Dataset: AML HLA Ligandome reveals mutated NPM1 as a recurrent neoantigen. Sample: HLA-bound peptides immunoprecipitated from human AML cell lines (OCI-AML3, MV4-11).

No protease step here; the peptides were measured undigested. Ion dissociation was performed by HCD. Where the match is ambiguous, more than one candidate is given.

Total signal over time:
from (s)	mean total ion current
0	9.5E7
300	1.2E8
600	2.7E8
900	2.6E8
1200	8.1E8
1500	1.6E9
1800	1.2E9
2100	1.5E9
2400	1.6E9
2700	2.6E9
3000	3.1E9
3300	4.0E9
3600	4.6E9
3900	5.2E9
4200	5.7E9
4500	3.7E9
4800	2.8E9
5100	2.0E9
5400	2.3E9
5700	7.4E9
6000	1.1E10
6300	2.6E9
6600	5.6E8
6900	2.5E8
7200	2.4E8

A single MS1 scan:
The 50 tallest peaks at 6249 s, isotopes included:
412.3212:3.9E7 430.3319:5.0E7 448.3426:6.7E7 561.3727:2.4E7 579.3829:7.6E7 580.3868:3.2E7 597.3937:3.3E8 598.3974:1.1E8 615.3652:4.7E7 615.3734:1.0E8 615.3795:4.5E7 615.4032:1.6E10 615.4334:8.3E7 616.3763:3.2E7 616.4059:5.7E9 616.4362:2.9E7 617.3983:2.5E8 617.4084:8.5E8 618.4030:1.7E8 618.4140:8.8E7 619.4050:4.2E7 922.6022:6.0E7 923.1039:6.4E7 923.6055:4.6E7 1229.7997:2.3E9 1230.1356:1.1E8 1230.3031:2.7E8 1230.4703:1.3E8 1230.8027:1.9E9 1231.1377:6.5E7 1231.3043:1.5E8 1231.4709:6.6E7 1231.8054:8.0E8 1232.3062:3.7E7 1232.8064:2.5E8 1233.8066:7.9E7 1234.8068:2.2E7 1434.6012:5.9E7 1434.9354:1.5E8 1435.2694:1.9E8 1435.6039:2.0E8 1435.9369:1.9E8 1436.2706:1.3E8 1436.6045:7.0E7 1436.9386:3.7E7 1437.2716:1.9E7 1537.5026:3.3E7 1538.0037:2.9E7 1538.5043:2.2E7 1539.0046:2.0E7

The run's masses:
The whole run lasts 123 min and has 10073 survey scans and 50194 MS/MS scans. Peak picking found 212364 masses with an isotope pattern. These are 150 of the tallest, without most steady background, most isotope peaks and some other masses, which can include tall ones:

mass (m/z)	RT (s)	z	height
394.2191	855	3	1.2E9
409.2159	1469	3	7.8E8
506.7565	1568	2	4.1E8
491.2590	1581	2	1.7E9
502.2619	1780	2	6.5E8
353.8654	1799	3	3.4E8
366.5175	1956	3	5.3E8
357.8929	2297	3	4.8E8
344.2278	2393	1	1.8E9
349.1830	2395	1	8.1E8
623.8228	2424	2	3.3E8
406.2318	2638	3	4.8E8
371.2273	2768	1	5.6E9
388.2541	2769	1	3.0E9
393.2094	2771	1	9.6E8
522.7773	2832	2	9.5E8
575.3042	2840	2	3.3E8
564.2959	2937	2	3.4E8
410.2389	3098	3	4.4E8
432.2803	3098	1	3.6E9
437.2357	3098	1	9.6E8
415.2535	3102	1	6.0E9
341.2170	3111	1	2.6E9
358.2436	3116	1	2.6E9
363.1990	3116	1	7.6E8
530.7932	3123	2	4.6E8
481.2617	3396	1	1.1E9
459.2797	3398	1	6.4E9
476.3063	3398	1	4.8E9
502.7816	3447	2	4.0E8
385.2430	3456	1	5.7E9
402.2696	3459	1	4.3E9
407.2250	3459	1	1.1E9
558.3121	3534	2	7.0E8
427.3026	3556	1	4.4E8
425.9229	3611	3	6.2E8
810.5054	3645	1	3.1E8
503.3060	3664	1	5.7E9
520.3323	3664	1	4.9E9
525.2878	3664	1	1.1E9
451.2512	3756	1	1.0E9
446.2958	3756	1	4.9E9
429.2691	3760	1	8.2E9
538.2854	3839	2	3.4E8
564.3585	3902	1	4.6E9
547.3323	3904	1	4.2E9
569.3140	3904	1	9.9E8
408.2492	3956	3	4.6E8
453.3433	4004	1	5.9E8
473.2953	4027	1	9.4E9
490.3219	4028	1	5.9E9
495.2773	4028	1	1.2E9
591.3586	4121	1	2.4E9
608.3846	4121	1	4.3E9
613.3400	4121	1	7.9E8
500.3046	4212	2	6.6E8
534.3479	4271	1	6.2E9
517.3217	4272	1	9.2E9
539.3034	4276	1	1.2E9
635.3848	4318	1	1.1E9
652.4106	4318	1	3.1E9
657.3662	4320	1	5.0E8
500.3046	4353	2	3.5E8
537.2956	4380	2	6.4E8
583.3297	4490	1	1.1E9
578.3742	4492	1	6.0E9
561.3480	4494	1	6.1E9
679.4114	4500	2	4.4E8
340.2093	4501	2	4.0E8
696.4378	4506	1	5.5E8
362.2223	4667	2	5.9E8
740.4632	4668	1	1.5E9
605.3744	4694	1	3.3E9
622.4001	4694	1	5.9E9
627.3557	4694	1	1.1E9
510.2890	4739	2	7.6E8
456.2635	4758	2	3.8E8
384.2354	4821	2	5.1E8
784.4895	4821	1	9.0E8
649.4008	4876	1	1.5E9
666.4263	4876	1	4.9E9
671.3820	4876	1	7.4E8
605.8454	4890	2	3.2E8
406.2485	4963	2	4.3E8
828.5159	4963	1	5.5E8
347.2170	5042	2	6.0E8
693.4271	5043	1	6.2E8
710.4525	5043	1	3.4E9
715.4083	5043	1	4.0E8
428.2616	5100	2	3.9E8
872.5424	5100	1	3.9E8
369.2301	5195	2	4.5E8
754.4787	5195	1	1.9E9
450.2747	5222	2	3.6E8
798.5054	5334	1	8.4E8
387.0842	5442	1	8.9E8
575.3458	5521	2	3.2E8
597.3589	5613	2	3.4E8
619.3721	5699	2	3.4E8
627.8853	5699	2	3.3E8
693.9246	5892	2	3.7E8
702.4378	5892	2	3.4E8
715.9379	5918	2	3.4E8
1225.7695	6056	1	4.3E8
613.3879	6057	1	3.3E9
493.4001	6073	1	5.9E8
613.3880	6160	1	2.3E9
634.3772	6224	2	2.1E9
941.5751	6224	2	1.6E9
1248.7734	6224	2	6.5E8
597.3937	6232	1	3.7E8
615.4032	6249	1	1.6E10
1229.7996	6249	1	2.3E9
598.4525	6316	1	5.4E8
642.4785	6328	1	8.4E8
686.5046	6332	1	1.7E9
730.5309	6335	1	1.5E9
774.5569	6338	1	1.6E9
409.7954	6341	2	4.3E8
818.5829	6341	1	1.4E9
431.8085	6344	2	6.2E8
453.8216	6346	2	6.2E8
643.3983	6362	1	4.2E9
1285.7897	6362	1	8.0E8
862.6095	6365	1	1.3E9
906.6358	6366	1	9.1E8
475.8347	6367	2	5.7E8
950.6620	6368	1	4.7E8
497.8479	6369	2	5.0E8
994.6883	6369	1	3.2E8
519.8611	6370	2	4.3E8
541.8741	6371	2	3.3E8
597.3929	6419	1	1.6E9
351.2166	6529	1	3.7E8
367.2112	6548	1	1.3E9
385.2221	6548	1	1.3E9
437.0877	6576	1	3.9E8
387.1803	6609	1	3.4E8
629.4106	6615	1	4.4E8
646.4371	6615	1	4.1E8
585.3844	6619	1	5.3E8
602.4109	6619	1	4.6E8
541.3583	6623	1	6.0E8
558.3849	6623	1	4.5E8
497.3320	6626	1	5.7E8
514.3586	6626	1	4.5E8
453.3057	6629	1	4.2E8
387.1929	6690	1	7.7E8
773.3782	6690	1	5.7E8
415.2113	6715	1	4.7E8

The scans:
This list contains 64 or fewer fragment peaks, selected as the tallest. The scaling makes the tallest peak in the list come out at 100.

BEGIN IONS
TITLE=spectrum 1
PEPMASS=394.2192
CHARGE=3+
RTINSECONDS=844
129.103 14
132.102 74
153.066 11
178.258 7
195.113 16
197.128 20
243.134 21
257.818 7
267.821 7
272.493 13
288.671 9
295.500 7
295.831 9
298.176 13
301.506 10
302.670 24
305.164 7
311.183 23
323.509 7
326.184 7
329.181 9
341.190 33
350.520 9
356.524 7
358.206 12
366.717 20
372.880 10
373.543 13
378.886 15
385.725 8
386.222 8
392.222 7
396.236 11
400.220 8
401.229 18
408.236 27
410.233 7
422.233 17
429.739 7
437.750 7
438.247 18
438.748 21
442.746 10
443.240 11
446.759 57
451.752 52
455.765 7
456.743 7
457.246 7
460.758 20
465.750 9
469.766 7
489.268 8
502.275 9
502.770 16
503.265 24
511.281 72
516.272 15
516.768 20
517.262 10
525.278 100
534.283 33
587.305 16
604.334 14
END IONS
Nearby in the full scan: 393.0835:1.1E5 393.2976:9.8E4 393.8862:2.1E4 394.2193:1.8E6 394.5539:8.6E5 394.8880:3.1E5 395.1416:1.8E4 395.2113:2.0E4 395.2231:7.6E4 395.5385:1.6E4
Marked peaks: 132.10 y1 +L, 604.33 b4, 302.67 b4 2+, 366.72 b5 2+ +K, 410.23 b6 2+ +S, 460.76 b7 2+ +T, 525.28 b8 2+ +E, 243.13 y2-H2O, 587.31 b4-NH3, 358.21 b5-NH3 2+, 401.23 b6-H2O 2+, 451.75 b7-H2O 2+, 516.27 b8-H2O 2+, 516.77 b8-NH3 2+
Suggested sequence: RRYQKSTEL
Reliability: 99%
Source protein: Histone H3.1 (H3C1, P68431) (or a close relative)

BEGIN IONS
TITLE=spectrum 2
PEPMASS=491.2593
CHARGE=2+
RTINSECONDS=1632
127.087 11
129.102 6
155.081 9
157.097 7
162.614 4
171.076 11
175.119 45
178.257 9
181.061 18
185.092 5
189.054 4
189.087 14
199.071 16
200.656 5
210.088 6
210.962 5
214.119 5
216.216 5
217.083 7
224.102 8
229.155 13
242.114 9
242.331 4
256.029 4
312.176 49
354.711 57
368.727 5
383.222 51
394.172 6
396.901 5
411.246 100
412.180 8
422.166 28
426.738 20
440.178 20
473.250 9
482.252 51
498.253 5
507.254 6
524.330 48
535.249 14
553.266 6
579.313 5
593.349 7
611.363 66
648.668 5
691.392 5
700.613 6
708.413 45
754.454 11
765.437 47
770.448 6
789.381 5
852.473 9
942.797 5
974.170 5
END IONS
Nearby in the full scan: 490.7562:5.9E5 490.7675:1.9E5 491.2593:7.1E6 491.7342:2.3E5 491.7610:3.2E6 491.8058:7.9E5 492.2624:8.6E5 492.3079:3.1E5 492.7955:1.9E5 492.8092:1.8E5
Marked peaks: 175.12 y1 +R, 312.18 y2 +H, 411.25 y3 +V, 524.33 y4 +I, 611.36 y5 +S, 708.41 y6 +P, 354.71 y6 2+, 765.44 y7 +G, 383.22 y7 2+, 852.47 y8 +S, 426.74 y8 2+, 217.08 b2 +ES, 593.35 y5-H2O, 691.39 y6-NH3, 199.07 b2-H2O, 440.18 b5-H2O, 553.27 b6-H2O, 189.09 a2, 482.25 parent-H2O 2+, 127.09 internal GP-CO, 155.08 internal GP, 157.10 internal PS-CO, 185.09 internal PS, 224.10 internal SGP-H2O, 242.11 internal SGP
Suggested sequence: ESGPSIVHR
Reliability: 99%
Source protein: Actin, cytoplasmic 2 (ACTG1, P63261) (or a close relative)

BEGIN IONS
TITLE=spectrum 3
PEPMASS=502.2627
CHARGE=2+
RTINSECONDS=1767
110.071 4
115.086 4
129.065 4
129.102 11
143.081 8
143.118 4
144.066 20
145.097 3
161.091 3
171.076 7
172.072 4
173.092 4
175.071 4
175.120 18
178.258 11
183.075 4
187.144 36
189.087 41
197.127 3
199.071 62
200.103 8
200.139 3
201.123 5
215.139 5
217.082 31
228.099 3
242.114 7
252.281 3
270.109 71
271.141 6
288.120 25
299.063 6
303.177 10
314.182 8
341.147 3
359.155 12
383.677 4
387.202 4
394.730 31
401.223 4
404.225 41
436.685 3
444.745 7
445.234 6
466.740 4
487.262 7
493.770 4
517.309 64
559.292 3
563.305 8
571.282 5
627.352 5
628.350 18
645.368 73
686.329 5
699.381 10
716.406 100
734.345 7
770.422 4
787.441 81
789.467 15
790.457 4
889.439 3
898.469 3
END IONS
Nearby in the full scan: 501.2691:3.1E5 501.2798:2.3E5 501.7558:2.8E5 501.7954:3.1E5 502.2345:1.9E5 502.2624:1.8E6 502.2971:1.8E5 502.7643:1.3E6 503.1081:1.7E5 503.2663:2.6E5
Marked peaks: 175.12 y1 +R, 303.18 y2 +Q, 404.23 y3 +T, 517.31 y4 +I, 645.37 y5 +Q, 716.41 y6 +A, 787.44 y7 +A, 444.75 y8 2+ +T, 217.08 b2 +DT, 288.12 b3 +A, 359.16 b4 +A, 387.20 y3-NH3, 627.35 y5-H2O, 314.18 y5-H2O 2+, 699.38 y6-NH3, 770.42 y7-NH3, 199.07 b2-H2O, 270.11 b3-H2O, 341.15 b4-H2O, 189.09 a2, 115.09 internal AA-CO, 143.08 internal AA, 145.10 internal TA-CO, 173.09 internal TA, 187.14 internal IT-CO, 197.13 internal IT-H2O, 200.10 internal AQ, 215.14 internal IT, 271.14 internal AAQ
Suggested sequence: DTAAQITQR
Reliability: 99%
Source protein: HLA class I histocompatibility antigen, B alpha chain (HLA-B, P01889) (or a close relative)

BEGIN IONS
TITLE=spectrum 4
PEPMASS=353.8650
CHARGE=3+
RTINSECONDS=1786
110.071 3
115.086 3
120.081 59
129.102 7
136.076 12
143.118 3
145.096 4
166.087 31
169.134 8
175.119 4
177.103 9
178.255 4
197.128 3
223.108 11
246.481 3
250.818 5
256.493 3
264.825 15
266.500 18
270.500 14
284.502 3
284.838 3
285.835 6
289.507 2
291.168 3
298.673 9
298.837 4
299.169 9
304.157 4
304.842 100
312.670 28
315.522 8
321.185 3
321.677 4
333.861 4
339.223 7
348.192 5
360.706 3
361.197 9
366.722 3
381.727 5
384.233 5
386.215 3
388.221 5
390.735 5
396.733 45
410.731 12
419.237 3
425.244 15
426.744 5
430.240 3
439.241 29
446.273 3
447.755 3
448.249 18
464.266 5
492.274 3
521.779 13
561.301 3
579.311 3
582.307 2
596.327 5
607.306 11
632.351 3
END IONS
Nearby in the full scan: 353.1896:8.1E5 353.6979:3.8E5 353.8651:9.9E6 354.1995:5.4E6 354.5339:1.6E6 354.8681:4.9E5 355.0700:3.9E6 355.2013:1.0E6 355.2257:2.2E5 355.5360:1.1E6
Marked peaks: 166.09 y1 +F, 223.11 y2 +G, 632.35 y6, 315.52 y8 3+ +RR, 321.19 b5 2+, 447.76 b8 2+ +PVG, 386.22 y7-NH3 2+, 464.27 y8-NH3 2+, 312.67 b5-NH3 2+, 360.71 b6-H2O 2+, 361.20 b6-NH3 2+, 410.73 b7-NH3 2+, 439.24 b8-NH3 2+, 348.19 parent-NH3 3+, 120.08 imm. F
Suggested sequence: DRRGRPVGF
Reliability: 95%
Source protein: Heterogeneous nuclear ribonucleoprotein K (HNRNPK, P61978)

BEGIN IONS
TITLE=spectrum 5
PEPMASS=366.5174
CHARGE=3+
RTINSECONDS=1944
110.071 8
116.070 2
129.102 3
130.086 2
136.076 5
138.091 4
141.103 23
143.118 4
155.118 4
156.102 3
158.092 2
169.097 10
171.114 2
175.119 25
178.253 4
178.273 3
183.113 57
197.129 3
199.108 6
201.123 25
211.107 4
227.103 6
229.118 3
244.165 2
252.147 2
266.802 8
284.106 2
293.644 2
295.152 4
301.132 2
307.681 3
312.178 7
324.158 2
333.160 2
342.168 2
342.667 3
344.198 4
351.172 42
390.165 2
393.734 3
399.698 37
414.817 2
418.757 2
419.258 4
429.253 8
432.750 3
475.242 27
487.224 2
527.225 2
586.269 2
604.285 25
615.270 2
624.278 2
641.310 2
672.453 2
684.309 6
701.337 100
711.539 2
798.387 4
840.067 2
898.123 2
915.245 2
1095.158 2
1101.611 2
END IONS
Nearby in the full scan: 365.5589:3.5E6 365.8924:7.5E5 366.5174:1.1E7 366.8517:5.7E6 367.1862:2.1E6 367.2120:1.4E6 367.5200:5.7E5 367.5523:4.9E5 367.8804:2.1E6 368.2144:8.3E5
Marked peaks: 175.12 y1 +R, 312.18 y2 +H, 475.24 y3 +Y, 604.29 y4 +E, 701.34 y5 +P, 351.17 y5 2+, 798.39 y6 +P, 399.70 y6 2+, 266.80 y6 3+, 229.12 b2 +EV, 158.09 y1-NH3, 295.15 y2-NH3, 586.27 y4-H2O, 293.64 y4-H2O 2+, 684.31 y5-NH3, 342.17 y5-H2O 2+, 211.11 b2-H2O, 201.12 a2, 141.10 internal AP-CO, 143.12 internal VA-CO, 169.10 internal AP, 171.11 internal VA, 199.11 internal PE-CO, 227.10 internal PE, 301.13 internal YH, 324.16 internal PPE, 390.17 internal PEY, 527.23 internal PEYH, 624.28 internal PPEYH, 110.07 imm. H, 136.08 imm. Y
Suggested sequence: EVAPPEYHR
Reliability: 99%
Source protein: Mortality factor 4-like protein 1 (MORF4L1, Q9UBU8)

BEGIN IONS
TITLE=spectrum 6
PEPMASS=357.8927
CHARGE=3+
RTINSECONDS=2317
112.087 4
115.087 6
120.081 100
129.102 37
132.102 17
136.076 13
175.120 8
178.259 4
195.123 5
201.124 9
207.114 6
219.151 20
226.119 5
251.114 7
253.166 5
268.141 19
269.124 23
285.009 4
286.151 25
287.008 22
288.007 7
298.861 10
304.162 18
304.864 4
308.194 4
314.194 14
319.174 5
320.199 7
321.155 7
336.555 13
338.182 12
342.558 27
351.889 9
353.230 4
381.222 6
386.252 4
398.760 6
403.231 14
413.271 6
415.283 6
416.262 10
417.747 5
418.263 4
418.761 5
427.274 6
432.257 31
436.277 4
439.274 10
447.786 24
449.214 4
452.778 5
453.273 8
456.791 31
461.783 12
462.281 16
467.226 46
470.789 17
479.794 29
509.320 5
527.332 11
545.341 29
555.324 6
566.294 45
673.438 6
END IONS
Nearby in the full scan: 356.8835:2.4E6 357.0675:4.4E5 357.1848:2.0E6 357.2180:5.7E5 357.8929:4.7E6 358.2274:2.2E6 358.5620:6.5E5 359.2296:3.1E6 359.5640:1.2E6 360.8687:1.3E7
Marked peaks: 132.10 y1 +L, 432.26 y4 +RGS, 545.34 y5 +I, 673.44 y6 +K, 286.15 b2 +ER, 527.33 b4 +LK, 398.76 b6 2+ +IR, 427.27 b7 2+ +G, 470.79 b8 2+ +S, 201.12 y2-H2O, 268.14 b2-H2O, 269.12 b2-NH3, 381.22 b3-H2O, 509.32 b4-H2O, 418.26 b7-H2O 2+, 418.76 b7-NH3 2+, 461.78 b8-H2O 2+, 462.28 b8-NH3 2+, 351.89 parent-H2O 3+, 112.09 imm. R-NH3
Suggested sequence: ERLKIRGSL
Reliability: 99%
Source protein: Small ribosomal subunit protein eS25 (RPS25, P62851)

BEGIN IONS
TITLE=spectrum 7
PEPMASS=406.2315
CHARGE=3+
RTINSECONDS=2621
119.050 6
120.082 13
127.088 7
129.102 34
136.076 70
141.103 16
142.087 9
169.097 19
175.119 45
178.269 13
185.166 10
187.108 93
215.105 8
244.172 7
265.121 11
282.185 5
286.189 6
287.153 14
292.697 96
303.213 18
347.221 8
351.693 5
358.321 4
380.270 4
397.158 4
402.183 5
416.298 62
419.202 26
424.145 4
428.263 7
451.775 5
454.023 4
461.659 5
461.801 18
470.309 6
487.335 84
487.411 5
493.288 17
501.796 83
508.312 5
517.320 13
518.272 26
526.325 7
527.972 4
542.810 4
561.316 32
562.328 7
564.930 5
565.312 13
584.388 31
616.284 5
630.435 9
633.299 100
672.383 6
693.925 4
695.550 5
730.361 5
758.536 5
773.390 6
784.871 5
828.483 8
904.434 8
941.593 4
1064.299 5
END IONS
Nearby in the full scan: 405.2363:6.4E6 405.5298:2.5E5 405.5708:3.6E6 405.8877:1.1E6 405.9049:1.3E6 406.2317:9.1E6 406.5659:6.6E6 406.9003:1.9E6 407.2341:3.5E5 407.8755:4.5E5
Marked peaks: 175.12 y1 +R, 303.21 y2 +K, 416.30 y3 +L, 487.34 y4 +A, 244.17 y4 2+, 584.39 y5 +P, 292.70 y5 2+, 428.26 y7 2+ +RD, 501.80 y8 2+ +F, 215.11 b2 +DV, 518.27 b4 +FR, 633.30 b5 +D, 286.19 y2-NH3, 470.31 y4-NH3, 493.29 y8-NH3 2+, 187.11 a2, 141.10 internal PA-CO, 169.10 internal PA, 419.20 internal FRD, 120.08 imm. F
Suggested sequence: DVFRDPALKR
Reliability: 99%
Source protein: Large ribosomal subunit protein eL27 (RPL27, P61353)

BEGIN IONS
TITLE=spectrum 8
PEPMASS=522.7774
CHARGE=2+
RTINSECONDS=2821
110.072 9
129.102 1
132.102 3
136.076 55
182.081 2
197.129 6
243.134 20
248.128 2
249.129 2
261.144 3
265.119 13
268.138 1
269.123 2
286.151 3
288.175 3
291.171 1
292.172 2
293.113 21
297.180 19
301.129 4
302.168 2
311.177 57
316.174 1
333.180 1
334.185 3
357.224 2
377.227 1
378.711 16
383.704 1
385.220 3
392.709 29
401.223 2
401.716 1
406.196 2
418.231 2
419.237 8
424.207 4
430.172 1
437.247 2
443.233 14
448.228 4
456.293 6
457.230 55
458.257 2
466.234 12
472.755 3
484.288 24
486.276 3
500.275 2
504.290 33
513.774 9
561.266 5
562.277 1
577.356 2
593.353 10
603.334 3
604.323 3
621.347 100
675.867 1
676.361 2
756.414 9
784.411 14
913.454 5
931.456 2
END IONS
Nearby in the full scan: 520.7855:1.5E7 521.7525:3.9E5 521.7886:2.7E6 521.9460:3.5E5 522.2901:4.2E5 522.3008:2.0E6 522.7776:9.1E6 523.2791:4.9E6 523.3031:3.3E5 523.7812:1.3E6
Marked peaks: 132.10 y1 +I, 261.14 y2 +E, 424.21 y3 +Y, 561.27 y4 +H, 458.26 y7 2+ +RVV, 286.15 b2 +ER, 385.22 b3 +V, 484.29 b4 +V, 621.35 b5 +H, 311.18 b5 2+, 784.41 b6 +Y, 392.71 b6 2+, 913.45 b7 +E, 457.23 b7 2+, 243.13 y2-H2O, 406.20 y3-H2O, 268.14 b2-H2O, 269.12 b2-NH3, 603.33 b5-H2O, 604.32 b5-NH3, 302.17 b5-H2O 2+, 383.70 b6-H2O 2+, 448.23 b7-H2O 2+, 357.22 a3, 456.29 a4, 593.35 a5, 756.41 a6, 513.77 parent-H2O 2+, 265.12 internal YE-CO, 293.11 internal YE, 301.13 internal HY, 430.17 internal HYE, 110.07 imm. H, 136.08 imm. Y
Suggested sequence: ERVVHYEI
Reliability: 99%
Source protein: NADH dehydrogenase [ubiquinone] 1 beta subcomplex subunit 8, mitochondrial (NDUFB8, O95169)

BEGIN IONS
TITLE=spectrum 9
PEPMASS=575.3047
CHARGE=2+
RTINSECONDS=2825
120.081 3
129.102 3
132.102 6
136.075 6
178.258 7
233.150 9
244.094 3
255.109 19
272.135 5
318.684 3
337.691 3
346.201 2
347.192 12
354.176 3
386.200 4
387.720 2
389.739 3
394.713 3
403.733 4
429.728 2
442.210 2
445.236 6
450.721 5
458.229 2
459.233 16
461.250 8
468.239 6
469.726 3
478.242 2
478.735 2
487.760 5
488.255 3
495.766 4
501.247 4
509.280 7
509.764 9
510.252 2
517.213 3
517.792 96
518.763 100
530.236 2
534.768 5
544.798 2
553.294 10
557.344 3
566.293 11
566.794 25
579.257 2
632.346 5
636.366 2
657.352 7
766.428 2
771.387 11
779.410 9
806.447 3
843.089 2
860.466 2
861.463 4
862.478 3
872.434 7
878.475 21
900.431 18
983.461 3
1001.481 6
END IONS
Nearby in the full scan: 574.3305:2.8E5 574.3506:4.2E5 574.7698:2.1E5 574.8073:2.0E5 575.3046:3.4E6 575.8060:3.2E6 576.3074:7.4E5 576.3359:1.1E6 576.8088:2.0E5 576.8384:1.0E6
Marked peaks: 132.10 y1 +L, 233.15 y2 +T, 779.41 y6, 878.48 y7 +V, 517.79 y8 2+ +R, 272.14 b2 +DR, 337.69 b5 2+ +VFR, 394.71 b6 2+ +N, 459.23 b7 2+ +E, 458.23 y4-H2O, 860.47 y7-H2O, 509.28 y8-NH3 2+, 255.11 b2-NH3, 354.18 b3-NH3, 501.25 b4-NH3, 657.35 b5-NH3, 771.39 b6-NH3, 386.20 b6-NH3 2+, 900.43 b7-NH3, 450.72 b7-NH3 2+, 1001.48 b8-NH3, 566.79 parent-NH3 2+, 244.09 internal NE, 120.08 imm. F
Suggested sequence: DRVFRNETL
Reliability: 99%
Source protein: Phenylalanine--tRNA ligase alpha subunit (FARSA, Q9Y285)

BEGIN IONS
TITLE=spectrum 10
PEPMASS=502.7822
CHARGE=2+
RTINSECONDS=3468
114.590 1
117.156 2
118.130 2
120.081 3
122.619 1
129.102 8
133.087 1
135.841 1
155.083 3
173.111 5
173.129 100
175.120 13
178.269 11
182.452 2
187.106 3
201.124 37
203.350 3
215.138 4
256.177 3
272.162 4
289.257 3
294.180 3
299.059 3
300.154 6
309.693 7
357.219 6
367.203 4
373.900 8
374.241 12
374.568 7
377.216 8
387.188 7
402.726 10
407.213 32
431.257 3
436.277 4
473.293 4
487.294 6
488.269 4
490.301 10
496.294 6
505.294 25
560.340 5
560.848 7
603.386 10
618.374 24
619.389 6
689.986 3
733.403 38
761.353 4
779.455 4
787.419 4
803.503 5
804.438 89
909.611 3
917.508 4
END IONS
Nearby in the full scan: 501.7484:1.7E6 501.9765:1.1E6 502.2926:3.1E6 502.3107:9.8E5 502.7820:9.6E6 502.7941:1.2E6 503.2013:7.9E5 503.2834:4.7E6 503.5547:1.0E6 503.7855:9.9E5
Marked peaks: 175.12 y1 +R, 505.29 y4 +MAK, 618.37 y5 +I, 309.69 y5 2+, 733.40 y6 +D, 367.20 y6 2+, 804.44 y7 +A, 402.73 y7 2+, 917.51 y8 +L, 201.12 b2 +SL, 272.16 b3 +A, 387.19 b4 +D, 357.22 y3-NH3, 488.27 y4-NH3, 787.42 y7-NH3, 407.21 b8-NH3 2+, 173.13 a2, 300.15 internal LAD
Suggested sequence: SLADIMAKR
Reliability: 99%
Source protein: Large ribosomal subunit protein eL24 (RPL24, P83731)

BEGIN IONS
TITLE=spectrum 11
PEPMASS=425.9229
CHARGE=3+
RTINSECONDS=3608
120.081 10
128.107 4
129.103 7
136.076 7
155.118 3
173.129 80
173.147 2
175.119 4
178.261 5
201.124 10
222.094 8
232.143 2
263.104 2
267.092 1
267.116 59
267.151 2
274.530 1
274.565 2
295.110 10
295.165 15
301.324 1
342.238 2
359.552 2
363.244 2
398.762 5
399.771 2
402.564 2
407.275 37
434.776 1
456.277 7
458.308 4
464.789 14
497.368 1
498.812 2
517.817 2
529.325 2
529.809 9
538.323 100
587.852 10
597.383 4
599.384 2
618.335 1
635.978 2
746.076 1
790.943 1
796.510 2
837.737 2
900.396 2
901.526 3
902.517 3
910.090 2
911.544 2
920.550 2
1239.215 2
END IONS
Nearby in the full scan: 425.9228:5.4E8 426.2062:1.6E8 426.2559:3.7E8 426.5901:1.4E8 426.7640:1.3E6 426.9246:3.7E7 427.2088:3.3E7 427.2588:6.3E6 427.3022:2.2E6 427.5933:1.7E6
Marked peaks: 175.12 y1 +R, 232.14 y2 +G, 458.31 y4 +LI, 407.28 y7 2+ +AKR, 464.79 y8 2+ +D, 538.32 y9 2+ +F, 587.85 y10 2+ +V, 201.12 b2 +TV, 597.38 y5-NH3, 363.24 y6-NH3 2+, 796.51 y7-NH3, 398.76 y7-NH3 2+, 911.54 y8-NH3, 456.28 y8-NH3 2+, 529.81 y9-NH3 2+, 173.13 a2, 263.10 internal FD, 120.08 imm. F
Suggested sequence: TVFDAKRLIGR
Reliability: 99%
Source protein: Heat shock cognate 71 kDa protein (HSPA8, P11142) (or a close relative)

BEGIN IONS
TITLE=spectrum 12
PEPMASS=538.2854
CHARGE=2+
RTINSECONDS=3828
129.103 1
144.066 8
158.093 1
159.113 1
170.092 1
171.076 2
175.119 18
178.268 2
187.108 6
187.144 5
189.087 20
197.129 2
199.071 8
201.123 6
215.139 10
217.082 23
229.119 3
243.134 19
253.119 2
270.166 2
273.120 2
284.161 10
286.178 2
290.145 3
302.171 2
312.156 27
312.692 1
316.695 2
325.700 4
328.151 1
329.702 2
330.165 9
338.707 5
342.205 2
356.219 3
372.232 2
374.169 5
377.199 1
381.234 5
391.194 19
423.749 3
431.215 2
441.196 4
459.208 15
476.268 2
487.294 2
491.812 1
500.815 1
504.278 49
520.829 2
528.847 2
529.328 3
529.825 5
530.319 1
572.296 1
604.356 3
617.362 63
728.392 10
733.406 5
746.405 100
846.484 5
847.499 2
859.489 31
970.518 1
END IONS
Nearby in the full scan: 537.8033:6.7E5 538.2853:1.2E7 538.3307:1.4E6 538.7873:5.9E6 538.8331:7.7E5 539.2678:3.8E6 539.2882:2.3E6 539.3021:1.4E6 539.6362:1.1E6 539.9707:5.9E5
Marked peaks: 175.12 y1 +R, 290.15 y2 +D, 391.19 y3 +T, 504.28 y4 +I, 617.36 y5 +I, 746.41 y6 +E, 859.49 y7 +I, 217.08 b2 +DT, 330.17 b3 +I, 459.21 b4 +E, 572.30 b5 +I, 158.09 y1-NH3, 273.12 y2-NH3, 374.17 y3-NH3, 728.39 y6-H2O, 199.07 b2-H2O, 312.16 b3-H2O, 441.20 b4-H2O, 189.09 a2, 302.17 a3, 431.22 a4, 187.14 internal TI-CO, 197.13 internal TI-H2O, 215.14 internal TI, 243.13 internal IE, 356.22 internal IEI
Suggested sequence: DTIEIITDR
Reliability: 99%
Source protein: Heterogeneous nuclear ribonucleoproteins A2/B1 (HNRNPA2B1, P22626)

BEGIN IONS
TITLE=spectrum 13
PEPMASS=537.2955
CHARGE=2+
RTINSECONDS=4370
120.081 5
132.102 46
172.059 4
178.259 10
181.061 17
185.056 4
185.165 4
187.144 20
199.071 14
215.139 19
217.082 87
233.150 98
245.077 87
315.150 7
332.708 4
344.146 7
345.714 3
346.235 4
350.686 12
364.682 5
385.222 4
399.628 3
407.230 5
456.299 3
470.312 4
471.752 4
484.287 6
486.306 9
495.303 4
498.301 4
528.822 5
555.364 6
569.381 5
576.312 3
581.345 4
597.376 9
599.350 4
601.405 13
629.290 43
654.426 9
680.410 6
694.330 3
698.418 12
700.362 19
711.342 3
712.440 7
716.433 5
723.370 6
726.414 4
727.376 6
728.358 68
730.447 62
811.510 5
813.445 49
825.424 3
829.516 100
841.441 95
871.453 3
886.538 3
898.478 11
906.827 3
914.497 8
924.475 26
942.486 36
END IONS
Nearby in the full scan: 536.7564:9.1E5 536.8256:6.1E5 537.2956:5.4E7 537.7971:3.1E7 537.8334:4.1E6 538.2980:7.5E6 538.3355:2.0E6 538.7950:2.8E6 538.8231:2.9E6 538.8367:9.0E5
Marked peaks: 132.10 y1 +I, 233.15 y2 +T, 346.24 y3 +I, 601.41 y5 +RV, 730.45 y6 +E, 829.52 y7 +V, 245.08 b2 +DE, 344.15 b3 +V, 629.29 b5 +ER, 315.15 b5 2+, 728.36 b6 +V, 364.68 b6 2+, 841.44 b7 +I, 942.49 b8 +T, 471.75 b8 2+, 215.14 y2-H2O, 712.44 y6-H2O, 811.51 y7-H2O, 924.48 b8-H2O, 217.08 a2, 700.36 a6, 813.45 a7, 914.50 a8, 385.22 internal VER, 470.31 internal RVIT, 484.29 internal VERV, 498.30 internal ERVI
Suggested sequence: DEVERVITI
Reliability: 99%
Source protein: Small ribosomal subunit protein uS13 (RPS18, P62269)

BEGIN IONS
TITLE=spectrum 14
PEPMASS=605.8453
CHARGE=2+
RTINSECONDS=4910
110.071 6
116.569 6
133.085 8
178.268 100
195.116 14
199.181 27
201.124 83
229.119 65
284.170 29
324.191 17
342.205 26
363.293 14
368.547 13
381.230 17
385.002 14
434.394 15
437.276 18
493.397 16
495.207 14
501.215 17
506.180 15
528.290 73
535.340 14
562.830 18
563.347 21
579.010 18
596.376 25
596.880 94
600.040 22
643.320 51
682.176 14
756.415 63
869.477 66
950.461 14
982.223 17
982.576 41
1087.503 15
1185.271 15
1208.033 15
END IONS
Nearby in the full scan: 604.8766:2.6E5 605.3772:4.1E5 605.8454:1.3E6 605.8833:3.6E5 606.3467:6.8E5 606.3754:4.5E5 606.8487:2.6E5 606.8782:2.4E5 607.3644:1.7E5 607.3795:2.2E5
Marked peaks: 284.17 y2 +HK, 528.29 y4 +PF, 643.32 y5 +D, 756.42 y6 +I, 869.48 y7 +L, 982.58 y8 +I, 229.12 b2 +EV, 342.21 b3 +I, 324.19 b3-H2O, 437.28 b4-H2O, 201.12 a2, 110.07 imm. H
Suggested sequence: EVILIDPFHK
Reliability: 99%
Source protein: Large ribosomal subunit protein eL15 (RPL15, P61313)

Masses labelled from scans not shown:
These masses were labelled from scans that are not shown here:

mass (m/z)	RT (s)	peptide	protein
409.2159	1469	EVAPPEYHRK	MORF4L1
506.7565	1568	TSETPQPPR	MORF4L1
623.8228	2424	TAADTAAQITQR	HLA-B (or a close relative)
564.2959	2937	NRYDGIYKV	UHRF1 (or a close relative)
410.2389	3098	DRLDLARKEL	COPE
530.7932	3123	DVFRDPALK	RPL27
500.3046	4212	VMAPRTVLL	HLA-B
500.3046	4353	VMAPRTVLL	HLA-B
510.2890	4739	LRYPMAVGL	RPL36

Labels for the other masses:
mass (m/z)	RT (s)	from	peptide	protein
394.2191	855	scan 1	RRYQKSTEL	H3C1 (or a close relative)
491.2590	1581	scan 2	ESGPSIVHR	ACTG1 (or a close relative)
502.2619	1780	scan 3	DTAAQITQR	HLA-B (or a close relative)
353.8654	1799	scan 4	DRRGRPVGF	HNRNPK
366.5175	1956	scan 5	EVAPPEYHR	MORF4L1
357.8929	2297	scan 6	ERLKIRGSL	RPS25
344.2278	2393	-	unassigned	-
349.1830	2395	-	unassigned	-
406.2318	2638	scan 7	DVFRDPALKR	RPL27
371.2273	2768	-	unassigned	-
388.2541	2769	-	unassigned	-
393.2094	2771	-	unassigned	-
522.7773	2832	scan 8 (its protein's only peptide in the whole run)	ERVVHYEI	NDUFB8 (rests on one peptide)
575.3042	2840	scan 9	DRVFRNETL	FARSA
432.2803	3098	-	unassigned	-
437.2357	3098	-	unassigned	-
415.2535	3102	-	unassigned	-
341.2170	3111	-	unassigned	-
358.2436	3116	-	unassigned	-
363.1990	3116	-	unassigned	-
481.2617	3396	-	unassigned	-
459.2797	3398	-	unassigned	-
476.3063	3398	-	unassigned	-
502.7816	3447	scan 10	SLADIMAKR	RPL24
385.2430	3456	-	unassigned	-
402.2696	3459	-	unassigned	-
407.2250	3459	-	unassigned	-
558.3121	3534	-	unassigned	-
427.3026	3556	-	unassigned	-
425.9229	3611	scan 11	TVFDAKRLIGR	HSPA8 (or a close relative)
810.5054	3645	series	probably a PEG-type polymer or detergent, one of a series with steps of C2H4O	-
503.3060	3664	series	probably a PEG-type polymer or detergent, one of a series with steps of C2H4O	-
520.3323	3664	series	probably a PEG-type polymer or detergent, one of a series with steps of C2H4O	-
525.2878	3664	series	probably a PEG-type polymer or detergent, one of a series with steps of C2H4O	-
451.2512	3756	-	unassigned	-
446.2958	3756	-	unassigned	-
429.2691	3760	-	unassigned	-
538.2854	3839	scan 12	DTIEIITDR	HNRNPA2B1
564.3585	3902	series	probably a PEG-type polymer or detergent, one of a series with steps of C2H4O	-
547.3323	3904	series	probably a PEG-type polymer or detergent, one of a series with steps of C2H4O	-
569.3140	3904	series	probably a PEG-type polymer or detergent, one of a series with steps of C2H4O	-
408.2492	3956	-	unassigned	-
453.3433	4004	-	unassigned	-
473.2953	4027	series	probably a PEG-type polymer or detergent, one of a series with steps of C2H4O	-
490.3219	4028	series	probably a PEG-type polymer or detergent, one of a series with steps of C2H4O	-
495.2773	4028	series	probably a PEG-type polymer or detergent, one of a series with steps of C2H4O	-
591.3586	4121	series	probably a PEG-type polymer or detergent, one of a series with steps of C2H4O	-
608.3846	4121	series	probably a PEG-type polymer or detergent, one of a series with steps of C2H4O	-
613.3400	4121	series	probably a PEG-type polymer or detergent, one of a series with steps of C2H4O	-
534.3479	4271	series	probably a PEG-type polymer or detergent, one of a series with steps of C2H4O	-
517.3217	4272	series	probably a PEG-type polymer or detergent, one of a series with steps of C2H4O	-
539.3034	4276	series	probably a PEG-type polymer or detergent, one of a series with steps of C2H4O	-
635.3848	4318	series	probably a PEG-type polymer or detergent, one of a series with steps of C2H4O	-
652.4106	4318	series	probably a PEG-type polymer or detergent, one of a series with steps of C2H4O	-
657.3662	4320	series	probably a PEG-type polymer or detergent, one of a series with steps of C2H4O	-
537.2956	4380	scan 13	DEVERVITI	RPS18
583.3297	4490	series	probably a PEG-type polymer or detergent, one of a series with steps of C2H4O	-
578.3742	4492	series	probably a PEG-type polymer or detergent, one of a series with steps of C2H4O	-
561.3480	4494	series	probably a PEG-type polymer or detergent, one of a series with steps of C2H4O	-
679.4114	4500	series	probably a PEG-type polymer or detergent, one of a series with steps of C2H4O	-
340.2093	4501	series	probably a PEG-type polymer or detergent, one of a series with steps of C2H4O	-
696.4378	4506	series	probably a PEG-type polymer or detergent, one of a series with steps of C2H4O	-
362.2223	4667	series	probably a PEG-type polymer or detergent, one of a series with steps of C2H4O	-
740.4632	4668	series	probably a PEG-type polymer or detergent, one of a series with steps of C2H4O	-
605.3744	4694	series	probably a PEG-type polymer or detergent, one of a series with steps of C2H4O	-
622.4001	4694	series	probably a PEG-type polymer or detergent, one of a series with steps of C2H4O	-
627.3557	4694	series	probably a PEG-type polymer or detergent, one of a series with steps of C2H4O	-
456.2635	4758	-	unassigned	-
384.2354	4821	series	probably a PEG-type polymer or detergent, one of a series with steps of C2H4O	-
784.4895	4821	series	probably a PEG-type polymer or detergent, one of a series with steps of C2H4O	-
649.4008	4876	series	probably a PEG-type polymer or detergent, one of a series with steps of C2H4O	-
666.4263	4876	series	probably a PEG-type polymer or detergent, one of a series with steps of C2H4O	-
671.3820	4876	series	probably a PEG-type polymer or detergent, one of a series with steps of C2H4O	-
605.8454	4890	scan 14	EVILIDPFHK	RPL15
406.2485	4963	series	probably a PEG-type polymer or detergent, one of a series with steps of C2H4O	-
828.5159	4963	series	probably a PEG-type polymer or detergent, one of a series with steps of C2H4O	-
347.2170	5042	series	probably a PEG-type polymer or detergent, one of a series with steps of C2H4O	-
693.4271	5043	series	probably a PEG-type polymer or detergent, one of a series with steps of C2H4O	-
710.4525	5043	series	probably a PEG-type polymer or detergent, one of a series with steps of C2H4O	-
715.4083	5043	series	probably a PEG-type polymer or detergent, one of a series with steps of C2H4O	-
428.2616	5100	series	probably a PEG-type polymer or detergent, one of a series with steps of C2H4O	-
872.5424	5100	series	probably a PEG-type polymer or detergent, one of a series with steps of C2H4O	-
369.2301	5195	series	probably a PEG-type polymer or detergent, one of a series with steps of C2H4O	-
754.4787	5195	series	probably a PEG-type polymer or detergent, one of a series with steps of C2H4O	-
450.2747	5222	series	probably a PEG-type polymer or detergent, one of a series with steps of C2H4O	-
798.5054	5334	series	probably a PEG-type polymer or detergent, one of a series with steps of C2H4O	-
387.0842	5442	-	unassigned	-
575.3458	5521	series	probably a PEG-type polymer or detergent, one of a series with steps of C2H4O	-
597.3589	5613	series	probably a PEG-type polymer or detergent, one of a series with steps of C2H4O	-
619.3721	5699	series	probably a PEG-type polymer or detergent, one of a series with steps of C2H4O	-
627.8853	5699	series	probably a PEG-type polymer or detergent, one of a series with steps of C2H4O	-
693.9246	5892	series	probably a PEG-type polymer or detergent, one of a series with steps of C2H4O	-
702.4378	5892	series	probably a PEG-type polymer or detergent, one of a series with steps of C2H4O	-
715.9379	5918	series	probably a PEG-type polymer or detergent, one of a series with steps of C2H4O	-
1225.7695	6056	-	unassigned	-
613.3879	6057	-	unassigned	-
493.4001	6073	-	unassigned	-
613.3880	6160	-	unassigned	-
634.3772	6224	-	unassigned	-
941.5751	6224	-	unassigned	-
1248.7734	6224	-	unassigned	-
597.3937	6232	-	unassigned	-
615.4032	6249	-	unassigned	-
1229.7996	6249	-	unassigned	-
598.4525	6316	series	probably a PEG-type polymer or detergent, one of a series with steps of C2H4O	-
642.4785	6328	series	probably a PEG-type polymer or detergent, one of a series with steps of C2H4O	-
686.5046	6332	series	probably a PEG-type polymer or detergent, one of a series with steps of C2H4O	-
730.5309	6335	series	probably a PEG-type polymer or detergent, one of a series with steps of C2H4O	-
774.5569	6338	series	probably a PEG-type polymer or detergent, one of a series with steps of C2H4O	-
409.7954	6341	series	probably a PEG-type polymer or detergent, one of a series with steps of C2H4O	-
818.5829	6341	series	probably a PEG-type polymer or detergent, one of a series with steps of C2H4O	-
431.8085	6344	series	probably a PEG-type polymer or detergent, one of a series with steps of C2H4O	-
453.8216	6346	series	probably a PEG-type polymer or detergent, one of a series with steps of C2H4O	-
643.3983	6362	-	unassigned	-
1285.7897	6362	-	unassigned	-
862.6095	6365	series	probably a PEG-type polymer or detergent, one of a series with steps of C2H4O	-
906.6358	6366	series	probably a PEG-type polymer or detergent, one of a series with steps of C2H4O	-
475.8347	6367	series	probably a PEG-type polymer or detergent, one of a series with steps of C2H4O	-
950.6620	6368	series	probably a PEG-type polymer or detergent, one of a series with steps of C2H4O	-
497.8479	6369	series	probably a PEG-type polymer or detergent, one of a series with steps of C2H4O	-
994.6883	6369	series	probably a PEG-type polymer or detergent, one of a series with steps of C2H4O	-
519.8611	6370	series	probably a PEG-type polymer or detergent, one of a series with steps of C2H4O	-
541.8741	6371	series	probably a PEG-type polymer or detergent, one of a series with steps of C2H4O	-
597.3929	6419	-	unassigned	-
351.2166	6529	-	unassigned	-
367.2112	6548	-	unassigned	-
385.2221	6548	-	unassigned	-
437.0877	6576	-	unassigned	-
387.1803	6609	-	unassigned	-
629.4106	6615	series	probably a PEG-type polymer or detergent, one of a series with steps of C2H4O	-
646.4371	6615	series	probably a PEG-type polymer or detergent, one of a series with steps of C2H4O	-
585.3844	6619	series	probably a PEG-type polymer or detergent, one of a series with steps of C2H4O	-
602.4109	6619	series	probably a PEG-type polymer or detergent, one of a series with steps of C2H4O	-
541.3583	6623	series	probably a PEG-type polymer or detergent, one of a series with steps of C2H4O	-
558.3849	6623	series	probably a PEG-type polymer or detergent, one of a series with steps of C2H4O	-
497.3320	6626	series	probably a PEG-type polymer or detergent, one of a series with steps of C2H4O	-
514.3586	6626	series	probably a PEG-type polymer or detergent, one of a series with steps of C2H4O	-
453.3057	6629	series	probably a PEG-type polymer or detergent, one of a series with steps of C2H4O	-
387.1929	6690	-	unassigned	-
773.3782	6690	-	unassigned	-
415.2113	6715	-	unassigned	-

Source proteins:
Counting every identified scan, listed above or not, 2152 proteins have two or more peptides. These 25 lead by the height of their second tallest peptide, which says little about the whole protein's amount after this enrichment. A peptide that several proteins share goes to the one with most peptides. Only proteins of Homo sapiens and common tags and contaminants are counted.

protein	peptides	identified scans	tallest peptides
HLA class I histocompatibility antigen, B alpha chain (HLA-B, P01889)	20	33	6.6E8 6.5E8 3.3E8
Mortality factor 4-like protein 1 (MORF4L1, Q9UBU8)	9	37	7.8E8 5.3E8 4.1E8
Large ribosomal subunit protein eL27 (RPL27, P61353)	5	11	4.8E8 4.6E8 4.2E6
General transcription factor II-I (GTF2I, P78347)	9	15	2.7E8 1.5E8 1.5E7
Histone H3.1 (H3C1, P68431) (or a close relative)	12	18	1.2E9 1.4E8 1.3E8
Protein arginine N-methyltransferase 1 (PRMT1, Q99873)	7	9	2.9E8 1.3E8 9.3E6
Large ribosomal subunit protein eL36 (RPL36, Q9Y3U8)	5	11	7.6E8 1.2E8 1.7E7
Catenin beta-1 (CTNNB1, P35222)	10	14	2.5E8 1.1E8 2.1E7
X-ray repair cross-complementing protein 5 (XRCC5, P13010)	14	20	2.5E8 9.9E7 5.7E6
E3 ubiquitin-protein ligase UHRF1 (UHRF1, Q96T88)	8	14	3.4E8 9.8E7 3.6E7
Heterogeneous nuclear ribonucleoprotein K (HNRNPK, P61978)	10	13	3.4E8 9.1E7 4.9E7
DNA replication licensing factor MCM7 (MCM7, P33993)	7	7	1.1E8 9.0E7 1.7E7
Actin, cytoplasmic 2 (ACTG1, P63261) (or a close relative)	43	68	1.7E9 8.8E7 6.3E7
Large ribosomal subunit protein eL28 (RPL28, P46779)	12	17	1.2E8 8.1E7 2.9E7
Small ribosomal subunit protein eS24 (RPS24, P62847)	4	8	1.2E8 8.1E7 3.3E6
Small ribosomal subunit protein eS7 (RPS7, P62081)	12	16	8.0E7 7.2E7 6.9E7
Fatty acid synthase (FASN, P49327)	18	27	7.8E7 7.0E7 5.2E7
N-myc-interactor (NMI, Q13287)	5	7	1.5E8 6.9E7 1.0E7
Large ribosomal subunit protein eL15 (RPL15, P61313)	5	10	3.2E8 6.5E7 7.9E6
Large ribosomal subunit protein uL24 (RPL26, P61254)	9	11	7.8E7 6.4E7 2.9E7
Histone H2B type 1-H (H2BC9, Q93079) (or a close relative)	20	28	1.3E8 6.3E7 1.8E7
Nucleolin (NCL, P19338)	14	24	1.8E8 6.2E7 3.1E7
Eukaryotic initiation factor 4A-I (EIF4A1, P60842)	15	24	6.6E7 5.9E7 5.5E7
Tubulin alpha-1A chain (TUBA1A, Q71U36) (or a close relative)	57	71	6.2E7 5.8E7 5.5E7
Serine/threonine-protein phosphatase 2A 65 kDa regulatory subunit A alpha isoform (PPP2R1A, P30153)	12	19	6.1E7 5.8E7 4.9E7